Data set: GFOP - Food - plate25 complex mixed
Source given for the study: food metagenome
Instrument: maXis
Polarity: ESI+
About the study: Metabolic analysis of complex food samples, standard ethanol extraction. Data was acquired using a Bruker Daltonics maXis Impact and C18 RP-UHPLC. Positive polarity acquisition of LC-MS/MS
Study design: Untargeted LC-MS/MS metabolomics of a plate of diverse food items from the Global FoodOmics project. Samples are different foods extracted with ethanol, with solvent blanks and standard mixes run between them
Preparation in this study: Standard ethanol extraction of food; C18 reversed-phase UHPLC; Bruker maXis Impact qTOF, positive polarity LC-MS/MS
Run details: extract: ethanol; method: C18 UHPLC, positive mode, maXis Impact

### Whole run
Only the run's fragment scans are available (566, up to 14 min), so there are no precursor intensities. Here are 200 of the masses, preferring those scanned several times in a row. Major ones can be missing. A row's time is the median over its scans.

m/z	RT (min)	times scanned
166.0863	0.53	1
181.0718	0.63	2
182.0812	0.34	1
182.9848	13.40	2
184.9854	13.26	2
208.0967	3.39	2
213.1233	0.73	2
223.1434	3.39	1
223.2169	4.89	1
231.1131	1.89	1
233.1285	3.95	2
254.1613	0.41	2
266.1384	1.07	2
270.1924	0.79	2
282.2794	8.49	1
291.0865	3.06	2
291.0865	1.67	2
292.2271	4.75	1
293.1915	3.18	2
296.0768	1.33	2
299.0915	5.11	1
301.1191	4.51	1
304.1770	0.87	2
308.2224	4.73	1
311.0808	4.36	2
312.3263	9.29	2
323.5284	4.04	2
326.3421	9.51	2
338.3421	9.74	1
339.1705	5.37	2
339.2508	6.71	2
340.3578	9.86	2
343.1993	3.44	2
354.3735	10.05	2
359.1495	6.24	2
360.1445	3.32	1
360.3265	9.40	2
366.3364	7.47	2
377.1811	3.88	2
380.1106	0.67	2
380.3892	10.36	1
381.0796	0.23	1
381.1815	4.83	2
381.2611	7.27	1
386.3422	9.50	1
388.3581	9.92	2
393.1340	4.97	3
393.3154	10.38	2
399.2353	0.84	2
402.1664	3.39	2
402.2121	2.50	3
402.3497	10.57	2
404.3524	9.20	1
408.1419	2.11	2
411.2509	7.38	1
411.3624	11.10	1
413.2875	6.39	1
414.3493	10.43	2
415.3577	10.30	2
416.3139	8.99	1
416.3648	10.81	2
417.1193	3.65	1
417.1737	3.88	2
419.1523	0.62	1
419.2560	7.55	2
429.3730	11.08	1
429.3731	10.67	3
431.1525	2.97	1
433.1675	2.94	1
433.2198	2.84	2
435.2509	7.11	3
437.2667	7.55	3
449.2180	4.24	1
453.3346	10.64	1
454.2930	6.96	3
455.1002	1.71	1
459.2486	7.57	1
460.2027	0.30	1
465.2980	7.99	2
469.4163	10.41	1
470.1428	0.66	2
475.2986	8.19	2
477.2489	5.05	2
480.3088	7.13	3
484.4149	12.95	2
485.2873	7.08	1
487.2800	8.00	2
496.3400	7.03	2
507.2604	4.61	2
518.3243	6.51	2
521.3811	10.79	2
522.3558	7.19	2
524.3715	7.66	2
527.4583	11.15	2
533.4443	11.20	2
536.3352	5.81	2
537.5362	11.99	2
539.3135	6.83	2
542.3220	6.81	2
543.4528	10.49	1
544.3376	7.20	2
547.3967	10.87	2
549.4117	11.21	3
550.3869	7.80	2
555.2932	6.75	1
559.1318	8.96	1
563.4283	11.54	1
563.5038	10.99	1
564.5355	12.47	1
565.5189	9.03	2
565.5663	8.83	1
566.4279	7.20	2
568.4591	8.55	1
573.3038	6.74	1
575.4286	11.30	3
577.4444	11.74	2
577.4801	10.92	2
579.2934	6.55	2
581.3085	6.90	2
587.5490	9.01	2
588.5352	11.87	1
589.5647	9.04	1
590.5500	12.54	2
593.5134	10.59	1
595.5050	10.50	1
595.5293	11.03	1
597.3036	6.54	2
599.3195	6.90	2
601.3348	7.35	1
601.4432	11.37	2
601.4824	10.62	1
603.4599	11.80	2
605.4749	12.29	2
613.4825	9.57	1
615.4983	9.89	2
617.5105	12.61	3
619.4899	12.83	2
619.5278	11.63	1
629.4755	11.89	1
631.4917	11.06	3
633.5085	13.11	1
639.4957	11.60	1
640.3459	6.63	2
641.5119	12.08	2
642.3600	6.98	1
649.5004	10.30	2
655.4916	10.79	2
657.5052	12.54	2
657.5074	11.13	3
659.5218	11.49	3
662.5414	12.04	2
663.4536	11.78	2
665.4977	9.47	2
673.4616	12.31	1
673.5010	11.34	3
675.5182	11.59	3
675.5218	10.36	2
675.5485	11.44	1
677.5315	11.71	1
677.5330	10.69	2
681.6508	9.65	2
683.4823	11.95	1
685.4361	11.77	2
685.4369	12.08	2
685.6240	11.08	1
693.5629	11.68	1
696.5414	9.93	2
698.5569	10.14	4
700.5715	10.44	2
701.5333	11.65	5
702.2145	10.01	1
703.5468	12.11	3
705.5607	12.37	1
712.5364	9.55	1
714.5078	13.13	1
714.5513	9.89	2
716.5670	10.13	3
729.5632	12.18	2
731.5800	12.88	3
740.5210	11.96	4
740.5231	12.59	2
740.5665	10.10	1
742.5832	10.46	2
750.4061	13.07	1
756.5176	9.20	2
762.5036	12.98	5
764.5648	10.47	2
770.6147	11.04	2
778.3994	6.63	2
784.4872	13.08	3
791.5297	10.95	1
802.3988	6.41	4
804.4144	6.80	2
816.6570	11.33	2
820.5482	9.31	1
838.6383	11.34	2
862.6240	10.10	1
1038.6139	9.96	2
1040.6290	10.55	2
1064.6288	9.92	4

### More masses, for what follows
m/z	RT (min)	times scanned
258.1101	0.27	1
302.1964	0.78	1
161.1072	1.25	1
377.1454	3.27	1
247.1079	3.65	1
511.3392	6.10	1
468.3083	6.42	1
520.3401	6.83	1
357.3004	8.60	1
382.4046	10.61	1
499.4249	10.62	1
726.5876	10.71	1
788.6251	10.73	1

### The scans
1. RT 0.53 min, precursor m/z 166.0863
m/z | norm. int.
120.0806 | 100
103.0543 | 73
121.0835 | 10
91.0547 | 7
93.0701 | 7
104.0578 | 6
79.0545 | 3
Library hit: Phenylalanine; C9H11NO2; [M+H]+; OC(=O)C(N)Cc1ccccc1.

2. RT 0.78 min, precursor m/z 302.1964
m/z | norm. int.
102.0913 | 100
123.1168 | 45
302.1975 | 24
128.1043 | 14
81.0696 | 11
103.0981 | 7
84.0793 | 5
[M+H]+ of C15H27NO5; best candidate, uncertain: CC1(C)CC(OC(=O)CCC(=O)O)CC(C)(C)N1CCO.
Structure candidates for C15H27NO5 [M+H]+, most likely first: CC1(C)CC(OC(=O)CCC(=O)O)CC(C)(C)N1CCO: 0.66; CC1(C)CC(O)CC(C)(C)N1CCOC(=O)CCC(=O)O: 0.05; CCON1C(C)(C)CC(OC(=O)CCC(=O)O)CC1(C)C: 0.04; CC(O)N1C(C)(C)CC(OC(=O)CCC(=O)O)CC1(C)C: 0.03; none of these: 0.22

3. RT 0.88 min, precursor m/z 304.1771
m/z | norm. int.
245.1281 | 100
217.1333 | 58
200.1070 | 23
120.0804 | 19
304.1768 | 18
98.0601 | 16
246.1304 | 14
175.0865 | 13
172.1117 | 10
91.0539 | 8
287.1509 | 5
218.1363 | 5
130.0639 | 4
Likely N=C(N)NCCCC1NC(=O)C(Cc2ccccc2)NC1=O or a close isomer (C15H21N5O2, [M+H]+).

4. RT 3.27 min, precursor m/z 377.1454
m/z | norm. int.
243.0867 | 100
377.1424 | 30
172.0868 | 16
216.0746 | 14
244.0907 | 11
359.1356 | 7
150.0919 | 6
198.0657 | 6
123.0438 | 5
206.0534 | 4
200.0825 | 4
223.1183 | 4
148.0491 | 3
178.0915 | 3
Tentative: Riboflavin (C17H20N4O6, [M+H]+), O=c1nc2n(CC(O)C(O)C(O)CO)c3cc(C)c(C)cc3nc-2c(=O)[nH]1, or a close isomer.

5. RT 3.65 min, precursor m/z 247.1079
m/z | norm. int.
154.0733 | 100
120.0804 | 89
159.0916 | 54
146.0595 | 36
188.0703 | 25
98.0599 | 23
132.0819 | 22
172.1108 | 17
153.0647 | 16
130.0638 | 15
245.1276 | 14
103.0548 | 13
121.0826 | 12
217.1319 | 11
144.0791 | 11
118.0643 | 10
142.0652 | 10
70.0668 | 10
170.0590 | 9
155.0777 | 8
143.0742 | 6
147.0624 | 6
[M+H]+ of C13H14N2O3: N-Acetyltryptophan, CC(=O)NC(Cc1c[nH]c2ccccc12)C(=O)O. Likely class: Carboxylic acids and derivatives.
Structure candidates for C13H14N2O3 [M+H]+, most likely first: N-Acetyltryptophan, CC(=O)NC(Cc1c[nH]c2ccccc12)C(=O)O: 0.95; none of these: 0.05

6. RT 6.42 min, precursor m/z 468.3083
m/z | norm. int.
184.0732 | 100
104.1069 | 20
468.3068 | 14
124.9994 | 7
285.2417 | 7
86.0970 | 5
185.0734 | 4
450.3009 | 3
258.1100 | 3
Fragments are those of a lysophosphatidylcholine. Mass fits LPC 14:0, C22H46NO7P, as [M+H]+.

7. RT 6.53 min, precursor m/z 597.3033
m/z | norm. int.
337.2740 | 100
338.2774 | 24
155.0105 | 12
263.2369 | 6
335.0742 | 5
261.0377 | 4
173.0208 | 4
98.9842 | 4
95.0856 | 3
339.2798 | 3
A weak lead: LPI 18:2, C27H49O12P, [M+H]+.

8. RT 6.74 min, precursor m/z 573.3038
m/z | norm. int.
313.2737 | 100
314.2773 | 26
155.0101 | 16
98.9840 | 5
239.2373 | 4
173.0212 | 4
Probably LPI 16:0, C25H49O12P, as [M+H]+.

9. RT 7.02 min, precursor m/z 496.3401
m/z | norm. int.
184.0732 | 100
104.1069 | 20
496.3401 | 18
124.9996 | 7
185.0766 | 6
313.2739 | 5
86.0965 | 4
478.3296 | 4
[M+H]+ of LPC 16:0, C24H50NO7P (rule-based lipid annotation).

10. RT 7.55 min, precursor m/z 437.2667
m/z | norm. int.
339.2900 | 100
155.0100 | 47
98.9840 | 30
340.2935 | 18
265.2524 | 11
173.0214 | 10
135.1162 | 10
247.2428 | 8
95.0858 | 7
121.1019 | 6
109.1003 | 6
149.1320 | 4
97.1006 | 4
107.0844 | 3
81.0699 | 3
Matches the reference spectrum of LPA 18:1: C21H41O7P, ion [M+H]+.

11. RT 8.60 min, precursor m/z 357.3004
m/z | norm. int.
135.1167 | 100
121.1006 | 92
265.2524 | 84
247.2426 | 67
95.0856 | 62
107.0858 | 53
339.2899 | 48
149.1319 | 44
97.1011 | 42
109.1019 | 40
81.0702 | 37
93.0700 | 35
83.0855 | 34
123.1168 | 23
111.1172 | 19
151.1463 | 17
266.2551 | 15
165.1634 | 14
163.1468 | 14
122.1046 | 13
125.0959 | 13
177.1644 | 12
C21H40O4, seen as [M+H]+: MG 18:1.

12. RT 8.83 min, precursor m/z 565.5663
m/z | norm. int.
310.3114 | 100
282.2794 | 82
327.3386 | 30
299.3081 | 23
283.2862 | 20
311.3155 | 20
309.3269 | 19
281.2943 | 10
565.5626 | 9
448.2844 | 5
Tentatively N-[2-(hexadecanoylamino)ethyl]octadecanamide, CCCCCCCCCCCCCCCCCC(=O)NCCNC(=O)CCCCCCCCCCCCCCC or a related isomer (C36H72N2O2, [M+H]+). Likely class: Fatty Acyls.
Structure candidates for C36H72N2O2 [M+H]+, most likely first: N-[2-(hexadecanoylamino)ethyl]octadecanamide, CCCCCCCCCCCCCCCCCC(=O)NCCNC(=O)CCCCCCCCCCCCCCC: 0.43; none of these: 0.57

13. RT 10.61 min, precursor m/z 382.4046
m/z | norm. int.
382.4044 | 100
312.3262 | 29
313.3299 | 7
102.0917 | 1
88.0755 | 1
Likely amylamine-C20:0, CCCCCCCCCCCCCCCCCCCC(=O)NCCCCC or a close isomer (C25H51NO, [M+H]+).
Structure candidates for C25H51NO [M+H]+, most likely first: amylamine-C20:0, CCCCCCCCCCCCCCCCCCCC(=O)NCCCCC: 0.23; CCCCCCCCCCCCCCCCCCCC(=O)NCC(C)CC (in silico): 0.05; CCCCCCCCCCCCCCCCCCCC(=O)NCCC(C)C (in silico): 0.03; none of these: 0.69

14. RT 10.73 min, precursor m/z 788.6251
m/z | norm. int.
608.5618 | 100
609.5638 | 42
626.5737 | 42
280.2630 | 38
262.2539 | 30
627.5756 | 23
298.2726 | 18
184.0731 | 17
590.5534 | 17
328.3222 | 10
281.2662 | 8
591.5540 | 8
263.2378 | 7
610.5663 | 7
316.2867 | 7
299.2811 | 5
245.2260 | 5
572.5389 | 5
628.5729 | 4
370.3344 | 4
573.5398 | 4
Losses from the precursor: C6H12O6 to 608.5618. A weak lead: HexCer 38:1;O4, C44H85NO10, [M+H]+.

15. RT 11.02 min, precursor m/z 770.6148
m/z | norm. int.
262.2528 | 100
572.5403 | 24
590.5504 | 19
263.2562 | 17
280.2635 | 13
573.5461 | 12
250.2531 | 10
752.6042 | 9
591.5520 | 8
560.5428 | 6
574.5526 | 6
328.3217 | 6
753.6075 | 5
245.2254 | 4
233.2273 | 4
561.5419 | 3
Lipid HexCer 38:2;O3 (C44H83NO9, [M+H]+); chains and positions are not fixed.

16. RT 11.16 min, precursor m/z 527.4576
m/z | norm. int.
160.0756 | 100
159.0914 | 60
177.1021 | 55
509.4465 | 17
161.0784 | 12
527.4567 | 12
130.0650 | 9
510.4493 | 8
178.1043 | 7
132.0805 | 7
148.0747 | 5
Losses from the precursor: H2O to 509.4465. Likely N-lignoceroyl-5-hydroxytryptamide, CCCCCCCCCCCCCCCCCCCCCCCC(=O)NCCc1c[nH]c2ccc(O)cc12 or a close isomer (C34H58N2O2, [M+H]+). Likely class: Indoles and derivatives.

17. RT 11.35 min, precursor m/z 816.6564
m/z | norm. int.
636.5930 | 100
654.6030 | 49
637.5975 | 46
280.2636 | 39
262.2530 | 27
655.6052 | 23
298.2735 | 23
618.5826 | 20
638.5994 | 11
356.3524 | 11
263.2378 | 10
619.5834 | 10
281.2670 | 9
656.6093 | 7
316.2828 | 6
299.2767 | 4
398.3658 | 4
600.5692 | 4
Losses from the precursor: C6H10O5 to 654.6030, C6H12O6 to 636.5930. A weak lead: HexCer 40:1;O4, C46H89NO10, [M+H]+.

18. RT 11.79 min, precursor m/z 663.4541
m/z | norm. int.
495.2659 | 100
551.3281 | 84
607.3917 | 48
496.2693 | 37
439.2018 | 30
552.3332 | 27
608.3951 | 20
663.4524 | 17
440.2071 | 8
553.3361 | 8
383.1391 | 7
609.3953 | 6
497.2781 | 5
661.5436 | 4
Level 2: Tris(2,4-di-tert-butylphenyl)phosphate | C42H63O4P | [M+H]+ | CC(C)(C)c1ccc(OP(=O)(Oc2ccc(C(C)(C)C)cc2C(C)(C)C)Oc2ccc(C(C)(C)C)cc2C(C)(C)C)c(C(C)(C)C)c1

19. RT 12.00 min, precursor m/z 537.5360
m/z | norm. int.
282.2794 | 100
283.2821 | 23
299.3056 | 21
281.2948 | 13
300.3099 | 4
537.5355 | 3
Tentatively N-[2-(hexadecanoylamino)ethyl]hexadecanamide, CCCCCCCCCCCCCCCC(=O)NCCNC(=O)CCCCCCCCCCCCCCC or a related isomer (C34H68N2O2, [M+H]+).

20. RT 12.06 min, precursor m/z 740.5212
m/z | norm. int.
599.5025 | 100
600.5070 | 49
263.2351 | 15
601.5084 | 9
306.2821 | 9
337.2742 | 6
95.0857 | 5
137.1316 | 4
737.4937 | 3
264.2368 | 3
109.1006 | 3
Lipid: PE 36:4 (C41H74NO8P, [M+H]+).

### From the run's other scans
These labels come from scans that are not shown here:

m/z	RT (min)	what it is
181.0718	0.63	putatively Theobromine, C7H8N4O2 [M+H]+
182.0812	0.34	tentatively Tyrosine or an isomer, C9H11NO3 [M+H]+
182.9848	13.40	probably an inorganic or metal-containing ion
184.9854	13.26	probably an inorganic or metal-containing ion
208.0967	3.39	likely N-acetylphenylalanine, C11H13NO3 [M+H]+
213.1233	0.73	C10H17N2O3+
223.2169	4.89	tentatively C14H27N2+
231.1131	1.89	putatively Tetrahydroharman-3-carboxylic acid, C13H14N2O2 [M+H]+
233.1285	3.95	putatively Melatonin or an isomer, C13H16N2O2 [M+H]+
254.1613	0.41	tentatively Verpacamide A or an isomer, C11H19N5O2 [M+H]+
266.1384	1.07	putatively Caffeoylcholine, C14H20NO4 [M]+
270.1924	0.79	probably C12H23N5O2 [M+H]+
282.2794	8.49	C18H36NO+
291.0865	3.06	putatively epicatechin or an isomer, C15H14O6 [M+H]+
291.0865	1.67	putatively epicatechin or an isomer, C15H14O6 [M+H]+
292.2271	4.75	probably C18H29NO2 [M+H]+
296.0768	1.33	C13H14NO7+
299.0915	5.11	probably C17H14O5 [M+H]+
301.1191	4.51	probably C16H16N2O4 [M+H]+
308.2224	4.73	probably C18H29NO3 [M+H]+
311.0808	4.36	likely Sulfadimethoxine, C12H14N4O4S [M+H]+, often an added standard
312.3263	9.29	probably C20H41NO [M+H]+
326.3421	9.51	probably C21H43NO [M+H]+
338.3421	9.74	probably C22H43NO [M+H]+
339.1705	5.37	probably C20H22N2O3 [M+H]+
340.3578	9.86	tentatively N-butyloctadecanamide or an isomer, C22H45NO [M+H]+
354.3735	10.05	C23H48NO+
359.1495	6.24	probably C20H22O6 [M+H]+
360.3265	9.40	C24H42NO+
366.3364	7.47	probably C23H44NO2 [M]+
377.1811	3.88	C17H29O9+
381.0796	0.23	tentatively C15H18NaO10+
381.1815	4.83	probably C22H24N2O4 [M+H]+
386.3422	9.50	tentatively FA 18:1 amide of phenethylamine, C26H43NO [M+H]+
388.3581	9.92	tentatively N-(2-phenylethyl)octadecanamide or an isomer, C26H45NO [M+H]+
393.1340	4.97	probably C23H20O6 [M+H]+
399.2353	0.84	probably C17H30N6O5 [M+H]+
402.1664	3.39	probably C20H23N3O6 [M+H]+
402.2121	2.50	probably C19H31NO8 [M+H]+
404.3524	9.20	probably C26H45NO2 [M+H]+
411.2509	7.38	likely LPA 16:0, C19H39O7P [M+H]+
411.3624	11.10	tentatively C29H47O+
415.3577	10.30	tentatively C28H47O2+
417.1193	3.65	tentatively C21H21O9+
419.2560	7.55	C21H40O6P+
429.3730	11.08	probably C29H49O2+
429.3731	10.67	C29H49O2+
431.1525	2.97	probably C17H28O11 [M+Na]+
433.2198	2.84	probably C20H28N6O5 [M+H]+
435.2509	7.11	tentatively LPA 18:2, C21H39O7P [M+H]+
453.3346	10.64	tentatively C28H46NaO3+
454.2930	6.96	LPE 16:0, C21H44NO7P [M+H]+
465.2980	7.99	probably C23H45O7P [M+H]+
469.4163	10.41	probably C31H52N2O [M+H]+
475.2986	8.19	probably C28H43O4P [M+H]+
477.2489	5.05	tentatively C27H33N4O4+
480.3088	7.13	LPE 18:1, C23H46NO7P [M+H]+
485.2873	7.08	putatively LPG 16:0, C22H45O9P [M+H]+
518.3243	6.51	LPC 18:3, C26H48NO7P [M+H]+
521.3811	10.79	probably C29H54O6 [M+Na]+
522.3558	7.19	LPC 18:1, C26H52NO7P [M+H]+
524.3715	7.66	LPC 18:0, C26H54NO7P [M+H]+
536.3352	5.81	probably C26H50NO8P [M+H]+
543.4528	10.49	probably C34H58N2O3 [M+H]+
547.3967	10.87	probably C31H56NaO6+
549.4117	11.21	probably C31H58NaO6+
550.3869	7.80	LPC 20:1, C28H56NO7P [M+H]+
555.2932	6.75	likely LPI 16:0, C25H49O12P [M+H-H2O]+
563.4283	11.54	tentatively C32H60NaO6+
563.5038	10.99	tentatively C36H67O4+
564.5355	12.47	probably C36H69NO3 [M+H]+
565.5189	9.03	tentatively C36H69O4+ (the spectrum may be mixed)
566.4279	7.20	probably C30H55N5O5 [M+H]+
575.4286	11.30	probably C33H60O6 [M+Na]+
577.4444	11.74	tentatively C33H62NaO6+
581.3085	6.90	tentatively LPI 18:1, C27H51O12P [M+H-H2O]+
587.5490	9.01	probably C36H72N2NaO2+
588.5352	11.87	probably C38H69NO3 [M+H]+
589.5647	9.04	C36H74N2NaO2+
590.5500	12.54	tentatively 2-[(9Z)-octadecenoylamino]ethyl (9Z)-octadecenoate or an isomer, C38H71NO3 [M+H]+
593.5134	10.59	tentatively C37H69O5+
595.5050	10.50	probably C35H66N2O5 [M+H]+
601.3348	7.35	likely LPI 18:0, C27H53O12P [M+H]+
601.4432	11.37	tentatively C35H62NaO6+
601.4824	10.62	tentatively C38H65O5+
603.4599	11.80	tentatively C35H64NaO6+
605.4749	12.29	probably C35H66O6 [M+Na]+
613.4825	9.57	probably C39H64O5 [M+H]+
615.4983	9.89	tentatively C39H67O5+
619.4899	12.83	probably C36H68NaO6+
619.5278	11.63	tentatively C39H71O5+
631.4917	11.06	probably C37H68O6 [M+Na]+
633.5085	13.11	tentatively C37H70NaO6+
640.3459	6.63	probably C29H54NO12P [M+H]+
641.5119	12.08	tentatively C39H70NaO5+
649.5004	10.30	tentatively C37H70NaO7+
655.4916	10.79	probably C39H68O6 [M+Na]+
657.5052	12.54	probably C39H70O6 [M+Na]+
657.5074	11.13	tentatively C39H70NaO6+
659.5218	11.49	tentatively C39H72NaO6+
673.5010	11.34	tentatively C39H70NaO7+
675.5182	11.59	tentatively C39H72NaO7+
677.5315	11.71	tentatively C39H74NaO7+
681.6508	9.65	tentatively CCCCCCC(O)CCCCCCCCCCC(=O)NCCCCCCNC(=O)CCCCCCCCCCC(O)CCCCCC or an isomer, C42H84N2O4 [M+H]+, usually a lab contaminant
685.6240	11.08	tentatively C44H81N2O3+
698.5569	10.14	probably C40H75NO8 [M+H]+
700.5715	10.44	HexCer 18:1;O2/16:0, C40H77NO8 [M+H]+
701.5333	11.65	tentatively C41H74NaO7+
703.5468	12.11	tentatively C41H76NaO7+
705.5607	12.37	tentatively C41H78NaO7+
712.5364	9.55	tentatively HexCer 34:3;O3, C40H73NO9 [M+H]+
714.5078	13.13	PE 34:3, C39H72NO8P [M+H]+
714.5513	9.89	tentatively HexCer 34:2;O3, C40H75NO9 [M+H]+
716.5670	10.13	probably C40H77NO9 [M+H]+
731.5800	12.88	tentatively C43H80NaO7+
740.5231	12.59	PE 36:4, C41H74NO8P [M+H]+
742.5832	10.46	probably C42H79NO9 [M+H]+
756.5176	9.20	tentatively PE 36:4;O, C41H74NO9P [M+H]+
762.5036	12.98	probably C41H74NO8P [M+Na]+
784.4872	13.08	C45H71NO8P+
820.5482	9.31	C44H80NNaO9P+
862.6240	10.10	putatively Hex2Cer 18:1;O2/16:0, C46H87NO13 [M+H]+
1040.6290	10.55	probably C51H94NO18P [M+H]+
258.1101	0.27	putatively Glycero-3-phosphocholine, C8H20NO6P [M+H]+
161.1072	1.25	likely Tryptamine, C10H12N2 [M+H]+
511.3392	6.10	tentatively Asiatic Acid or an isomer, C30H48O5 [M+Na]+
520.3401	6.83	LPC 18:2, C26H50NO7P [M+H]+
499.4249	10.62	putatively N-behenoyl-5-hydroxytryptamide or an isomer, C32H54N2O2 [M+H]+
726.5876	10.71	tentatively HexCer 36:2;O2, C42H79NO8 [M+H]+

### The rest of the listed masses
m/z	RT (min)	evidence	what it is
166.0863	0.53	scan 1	putatively Phenylalanine, C9H11NO2 [M+H]+
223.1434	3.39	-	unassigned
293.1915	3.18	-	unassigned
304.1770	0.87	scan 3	likely N=C(N)NCCCC1NC(=O)C(Cc2ccccc2)NC1=O or an isomer, C15H21N5O2 [M+H]+
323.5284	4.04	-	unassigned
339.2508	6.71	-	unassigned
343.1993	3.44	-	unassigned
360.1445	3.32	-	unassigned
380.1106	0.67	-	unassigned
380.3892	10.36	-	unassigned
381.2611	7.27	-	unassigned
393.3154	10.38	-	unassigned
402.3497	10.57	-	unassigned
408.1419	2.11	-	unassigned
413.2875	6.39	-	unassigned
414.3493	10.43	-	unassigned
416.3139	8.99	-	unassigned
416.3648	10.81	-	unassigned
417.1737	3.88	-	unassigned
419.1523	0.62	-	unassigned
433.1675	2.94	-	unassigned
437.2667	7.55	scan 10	putatively LPA 18:1, C21H41O7P [M+H]+
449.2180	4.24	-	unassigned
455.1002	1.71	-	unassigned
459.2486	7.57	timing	probably [M+Na]+ of the molecule that gives 437.2667 (putatively LPA 18:1)
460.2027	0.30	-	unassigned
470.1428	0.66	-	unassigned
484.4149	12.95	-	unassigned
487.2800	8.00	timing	probably [M+Na]+ of the molecule that gives 465.2980 (C23H45O7P)
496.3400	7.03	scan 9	LPC 16:0, C24H50NO7P [M+H]+
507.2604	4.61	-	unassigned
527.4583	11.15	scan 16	likely N-lignoceroyl-5-hydroxytryptamide or an isomer, C34H58N2O2 [M+H]+
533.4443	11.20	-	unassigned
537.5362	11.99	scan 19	tentatively N-[2-(hexadecanoylamino)ethyl]hexadecanamide or an isomer, C34H68N2O2 [M+H]+, usually a lab contaminant
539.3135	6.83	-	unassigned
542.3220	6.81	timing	probably [M+Na]+ of the molecule that gives 520.3401 (LPC 18:2)
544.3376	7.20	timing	probably [M+Na]+ of the molecule that gives 522.3558 (LPC 18:1)
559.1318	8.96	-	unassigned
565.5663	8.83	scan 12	tentatively N-[2-(hexadecanoylamino)ethyl]octadecanamide or an isomer, C36H72N2O2 [M+H]+, usually a lab contaminant
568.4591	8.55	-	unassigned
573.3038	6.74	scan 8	likely LPI 16:0, C25H49O12P [M+H]+
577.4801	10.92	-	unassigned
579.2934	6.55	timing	probably [M+H-H2O]+ of the molecule that gives 597.3036 (tentatively LPI 18:2)
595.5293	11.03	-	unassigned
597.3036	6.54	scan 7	tentatively LPI 18:2, C27H49O12P [M+H]+
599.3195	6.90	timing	probably [M+H]+ of the molecule that gives 581.3085 (tentatively LPI 18:1)
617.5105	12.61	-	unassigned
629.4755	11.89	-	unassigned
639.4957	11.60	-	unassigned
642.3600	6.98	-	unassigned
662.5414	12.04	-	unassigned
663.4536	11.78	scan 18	putatively Tris(2,4-di-tert-butylphenyl)phosphate, C42H63O4P [M+H]+, usually a lab contaminant
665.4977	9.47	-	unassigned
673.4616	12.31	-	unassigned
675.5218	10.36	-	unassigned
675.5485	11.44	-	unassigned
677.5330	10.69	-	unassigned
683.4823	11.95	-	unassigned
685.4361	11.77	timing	probably [M+Na]+ of the molecule that gives 663.4536 (putatively Tris(2,4-di-tert-butylphenyl)phosphate), usually a lab contaminant
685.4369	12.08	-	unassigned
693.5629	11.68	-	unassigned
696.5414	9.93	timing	probably [M+H-H2O]+ of the molecule that gives 714.5513 (tentatively HexCer 34:2;O3)
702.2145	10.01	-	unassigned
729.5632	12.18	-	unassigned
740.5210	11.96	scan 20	PE 36:4, C41H74NO8P [M+H]+
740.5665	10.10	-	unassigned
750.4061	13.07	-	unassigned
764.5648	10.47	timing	probably [M+Na]+ of the molecule that gives 742.5832 (C42H79NO9)
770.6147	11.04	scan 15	HexCer 38:2;O3, C44H83NO9 [M+H]+
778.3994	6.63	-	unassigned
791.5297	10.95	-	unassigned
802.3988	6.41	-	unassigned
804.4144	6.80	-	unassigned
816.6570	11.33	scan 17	tentatively HexCer 40:1;O4, C46H89NO10 [M+H]+
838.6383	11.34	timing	probably [M+Na]+ of the molecule that gives 816.6570 (tentatively HexCer 40:1;O4)
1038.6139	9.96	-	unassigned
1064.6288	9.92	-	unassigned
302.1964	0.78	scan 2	tentatively CC1(C)CC(OC(=O)CCC(=O)O)CC(C)(C)N1CCO, C15H27NO5 [M+H]+, usually a lab contaminant
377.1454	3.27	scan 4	tentatively Riboflavin or an isomer, C17H20N4O6 [M+H]+
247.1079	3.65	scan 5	N-Acetyltryptophan, C13H14N2O3 [M+H]+
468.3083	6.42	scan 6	LPC 14:0, C22H46NO7P [M+H]+
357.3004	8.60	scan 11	putatively MG 18:1, C21H40O4 [M+H]+
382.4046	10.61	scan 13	likely amylamine-C20:0 or an isomer, C25H51NO [M+H]+
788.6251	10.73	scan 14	tentatively HexCer 38:1;O4, C44H85NO10 [M+H]+

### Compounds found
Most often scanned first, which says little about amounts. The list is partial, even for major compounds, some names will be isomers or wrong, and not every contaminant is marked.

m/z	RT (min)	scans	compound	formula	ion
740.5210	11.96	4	PE 36:4	C41H74NO8P	[M+H]+
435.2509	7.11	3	tentatively LPA 18:2	C21H39O7P	[M+H]+
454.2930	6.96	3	LPE 16:0	C21H44NO7P	[M+H]+
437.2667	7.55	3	putatively LPA 18:1	C21H41O7P	[M+H]+
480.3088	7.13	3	LPE 18:1	C23H46NO7P	[M+H]+
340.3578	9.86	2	tentatively N-butyloctadecanamide or an isomer	C22H45NO	[M+H]+
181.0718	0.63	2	putatively Theobromine	C7H8N4O2	[M+H]+
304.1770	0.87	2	likely N=C(N)NCCCC1NC(=O)C(Cc2ccccc2)NC1=O or an isomer	C15H21N5O2	[M+H]+
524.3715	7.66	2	LPC 18:0	C26H54NO7P	[M+H]+
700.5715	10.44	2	HexCer 18:1;O2/16:0	C40H77NO8	[M+H]+
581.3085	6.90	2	tentatively LPI 18:1	C27H51O12P	[M+H-H2O]+
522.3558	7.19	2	LPC 18:1	C26H52NO7P	[M+H]+
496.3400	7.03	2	LPC 16:0	C24H50NO7P	[M+H]+
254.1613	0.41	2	tentatively Verpacamide A or an isomer	C11H19N5O2	[M+H]+
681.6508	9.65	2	tentatively CCCCCCC(O)CCCCCCCCCCC(=O)NCCCCCCNC(=O)CCCCCCCCCCC(O)CCCCCC or an isomer, usually a lab contaminant	C42H84N2O4	[M+H]+
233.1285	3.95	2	putatively Melatonin or an isomer	C13H16N2O2	[M+H]+
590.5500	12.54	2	tentatively 2-[(9Z)-octadecenoylamino]ethyl (9Z)-octadecenoate or an isomer	C38H71NO3	[M+H]+
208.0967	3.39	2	likely N-acetylphenylalanine	C11H13NO3	[M+H]+
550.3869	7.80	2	LPC 20:1	C28H56NO7P	[M+H]+
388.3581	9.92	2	tentatively N-(2-phenylethyl)octadecanamide or an isomer	C26H45NO	[M+H]+
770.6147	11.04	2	HexCer 38:2;O3	C44H83NO9	[M+H]+
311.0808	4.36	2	likely Sulfadimethoxine, often an added standard	C12H14N4O4S	[M+H]+
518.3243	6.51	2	LPC 18:3	C26H48NO7P	[M+H]+
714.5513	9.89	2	tentatively HexCer 34:2;O3	C40H75NO9	[M+H]+
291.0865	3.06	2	putatively epicatechin or an isomer	C15H14O6	[M+H]+
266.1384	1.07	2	putatively Caffeoylcholine	C14H20NO4	[M]+
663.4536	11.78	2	putatively Tris(2,4-di-tert-butylphenyl)phosphate, usually a lab contaminant	C42H63O4P	[M+H]+
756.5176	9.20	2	tentatively PE 36:4;O	C41H74NO9P	[M+H]+
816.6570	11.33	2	tentatively HexCer 40:1;O4	C46H89NO10	[M+H]+
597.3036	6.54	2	tentatively LPI 18:2	C27H49O12P	[M+H]+
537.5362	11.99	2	tentatively N-[2-(hexadecanoylamino)ethyl]hexadecanamide or an isomer, usually a lab contaminant	C34H68N2O2	[M+H]+
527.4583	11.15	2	likely N-lignoceroyl-5-hydroxytryptamide or an isomer	C34H58N2O2	[M+H]+
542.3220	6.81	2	LPC 18:2	C26H50NO7P	probably [M+Na]+
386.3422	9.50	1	tentatively FA 18:1 amide of phenethylamine	C26H43NO	[M+H]+
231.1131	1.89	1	putatively Tetrahydroharman-3-carboxylic acid	C13H14N2O2	[M+H]+
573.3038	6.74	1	likely LPI 16:0	C25H49O12P	[M+H]+
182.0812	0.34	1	tentatively Tyrosine or an isomer	C9H11NO3	[M+H]+
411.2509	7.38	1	likely LPA 16:0	C19H39O7P	[M+H]+
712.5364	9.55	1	tentatively HexCer 34:3;O3	C40H73NO9	[M+H]+
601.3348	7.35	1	likely LPI 18:0	C27H53O12P	[M+H]+
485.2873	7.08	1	putatively LPG 16:0	C22H45O9P	[M+H]+
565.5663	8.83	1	tentatively N-[2-(hexadecanoylamino)ethyl]octadecanamide or an isomer, usually a lab contaminant	C36H72N2O2	[M+H]+
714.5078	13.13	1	PE 34:3	C39H72NO8P	[M+H]+
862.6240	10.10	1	putatively Hex2Cer 18:1;O2/16:0	C46H87NO13	[M+H]+
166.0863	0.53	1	putatively Phenylalanine	C9H11NO2	[M+H]+
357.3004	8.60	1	putatively MG 18:1	C21H40O4	[M+H]+
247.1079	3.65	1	N-Acetyltryptophan	C13H14N2O3	[M+H]+
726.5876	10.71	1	tentatively HexCer 36:2;O2	C42H79NO8	[M+H]+
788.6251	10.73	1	tentatively HexCer 38:1;O4	C44H85NO10	[M+H]+
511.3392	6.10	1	tentatively Asiatic Acid or an isomer	C30H48O5	[M+Na]+
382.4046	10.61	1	likely amylamine-C20:0 or an isomer	C25H51NO	[M+H]+
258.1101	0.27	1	putatively Glycero-3-phosphocholine	C8H20NO6P	[M+H]+
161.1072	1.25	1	likely Tryptamine	C10H12N2	[M+H]+
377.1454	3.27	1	tentatively Riboflavin or an isomer	C17H20N4O6	[M+H]+
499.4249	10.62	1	putatively N-behenoyl-5-hydroxytryptamide or an isomer	C32H54N2O2	[M+H]+
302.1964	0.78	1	tentatively CC1(C)CC(OC(=O)CCC(=O)O)CC(C)(C)N1CCO, usually a lab contaminant	C15H27NO5	[M+H]+
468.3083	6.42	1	LPC 14:0	C22H46NO7P	[M+H]+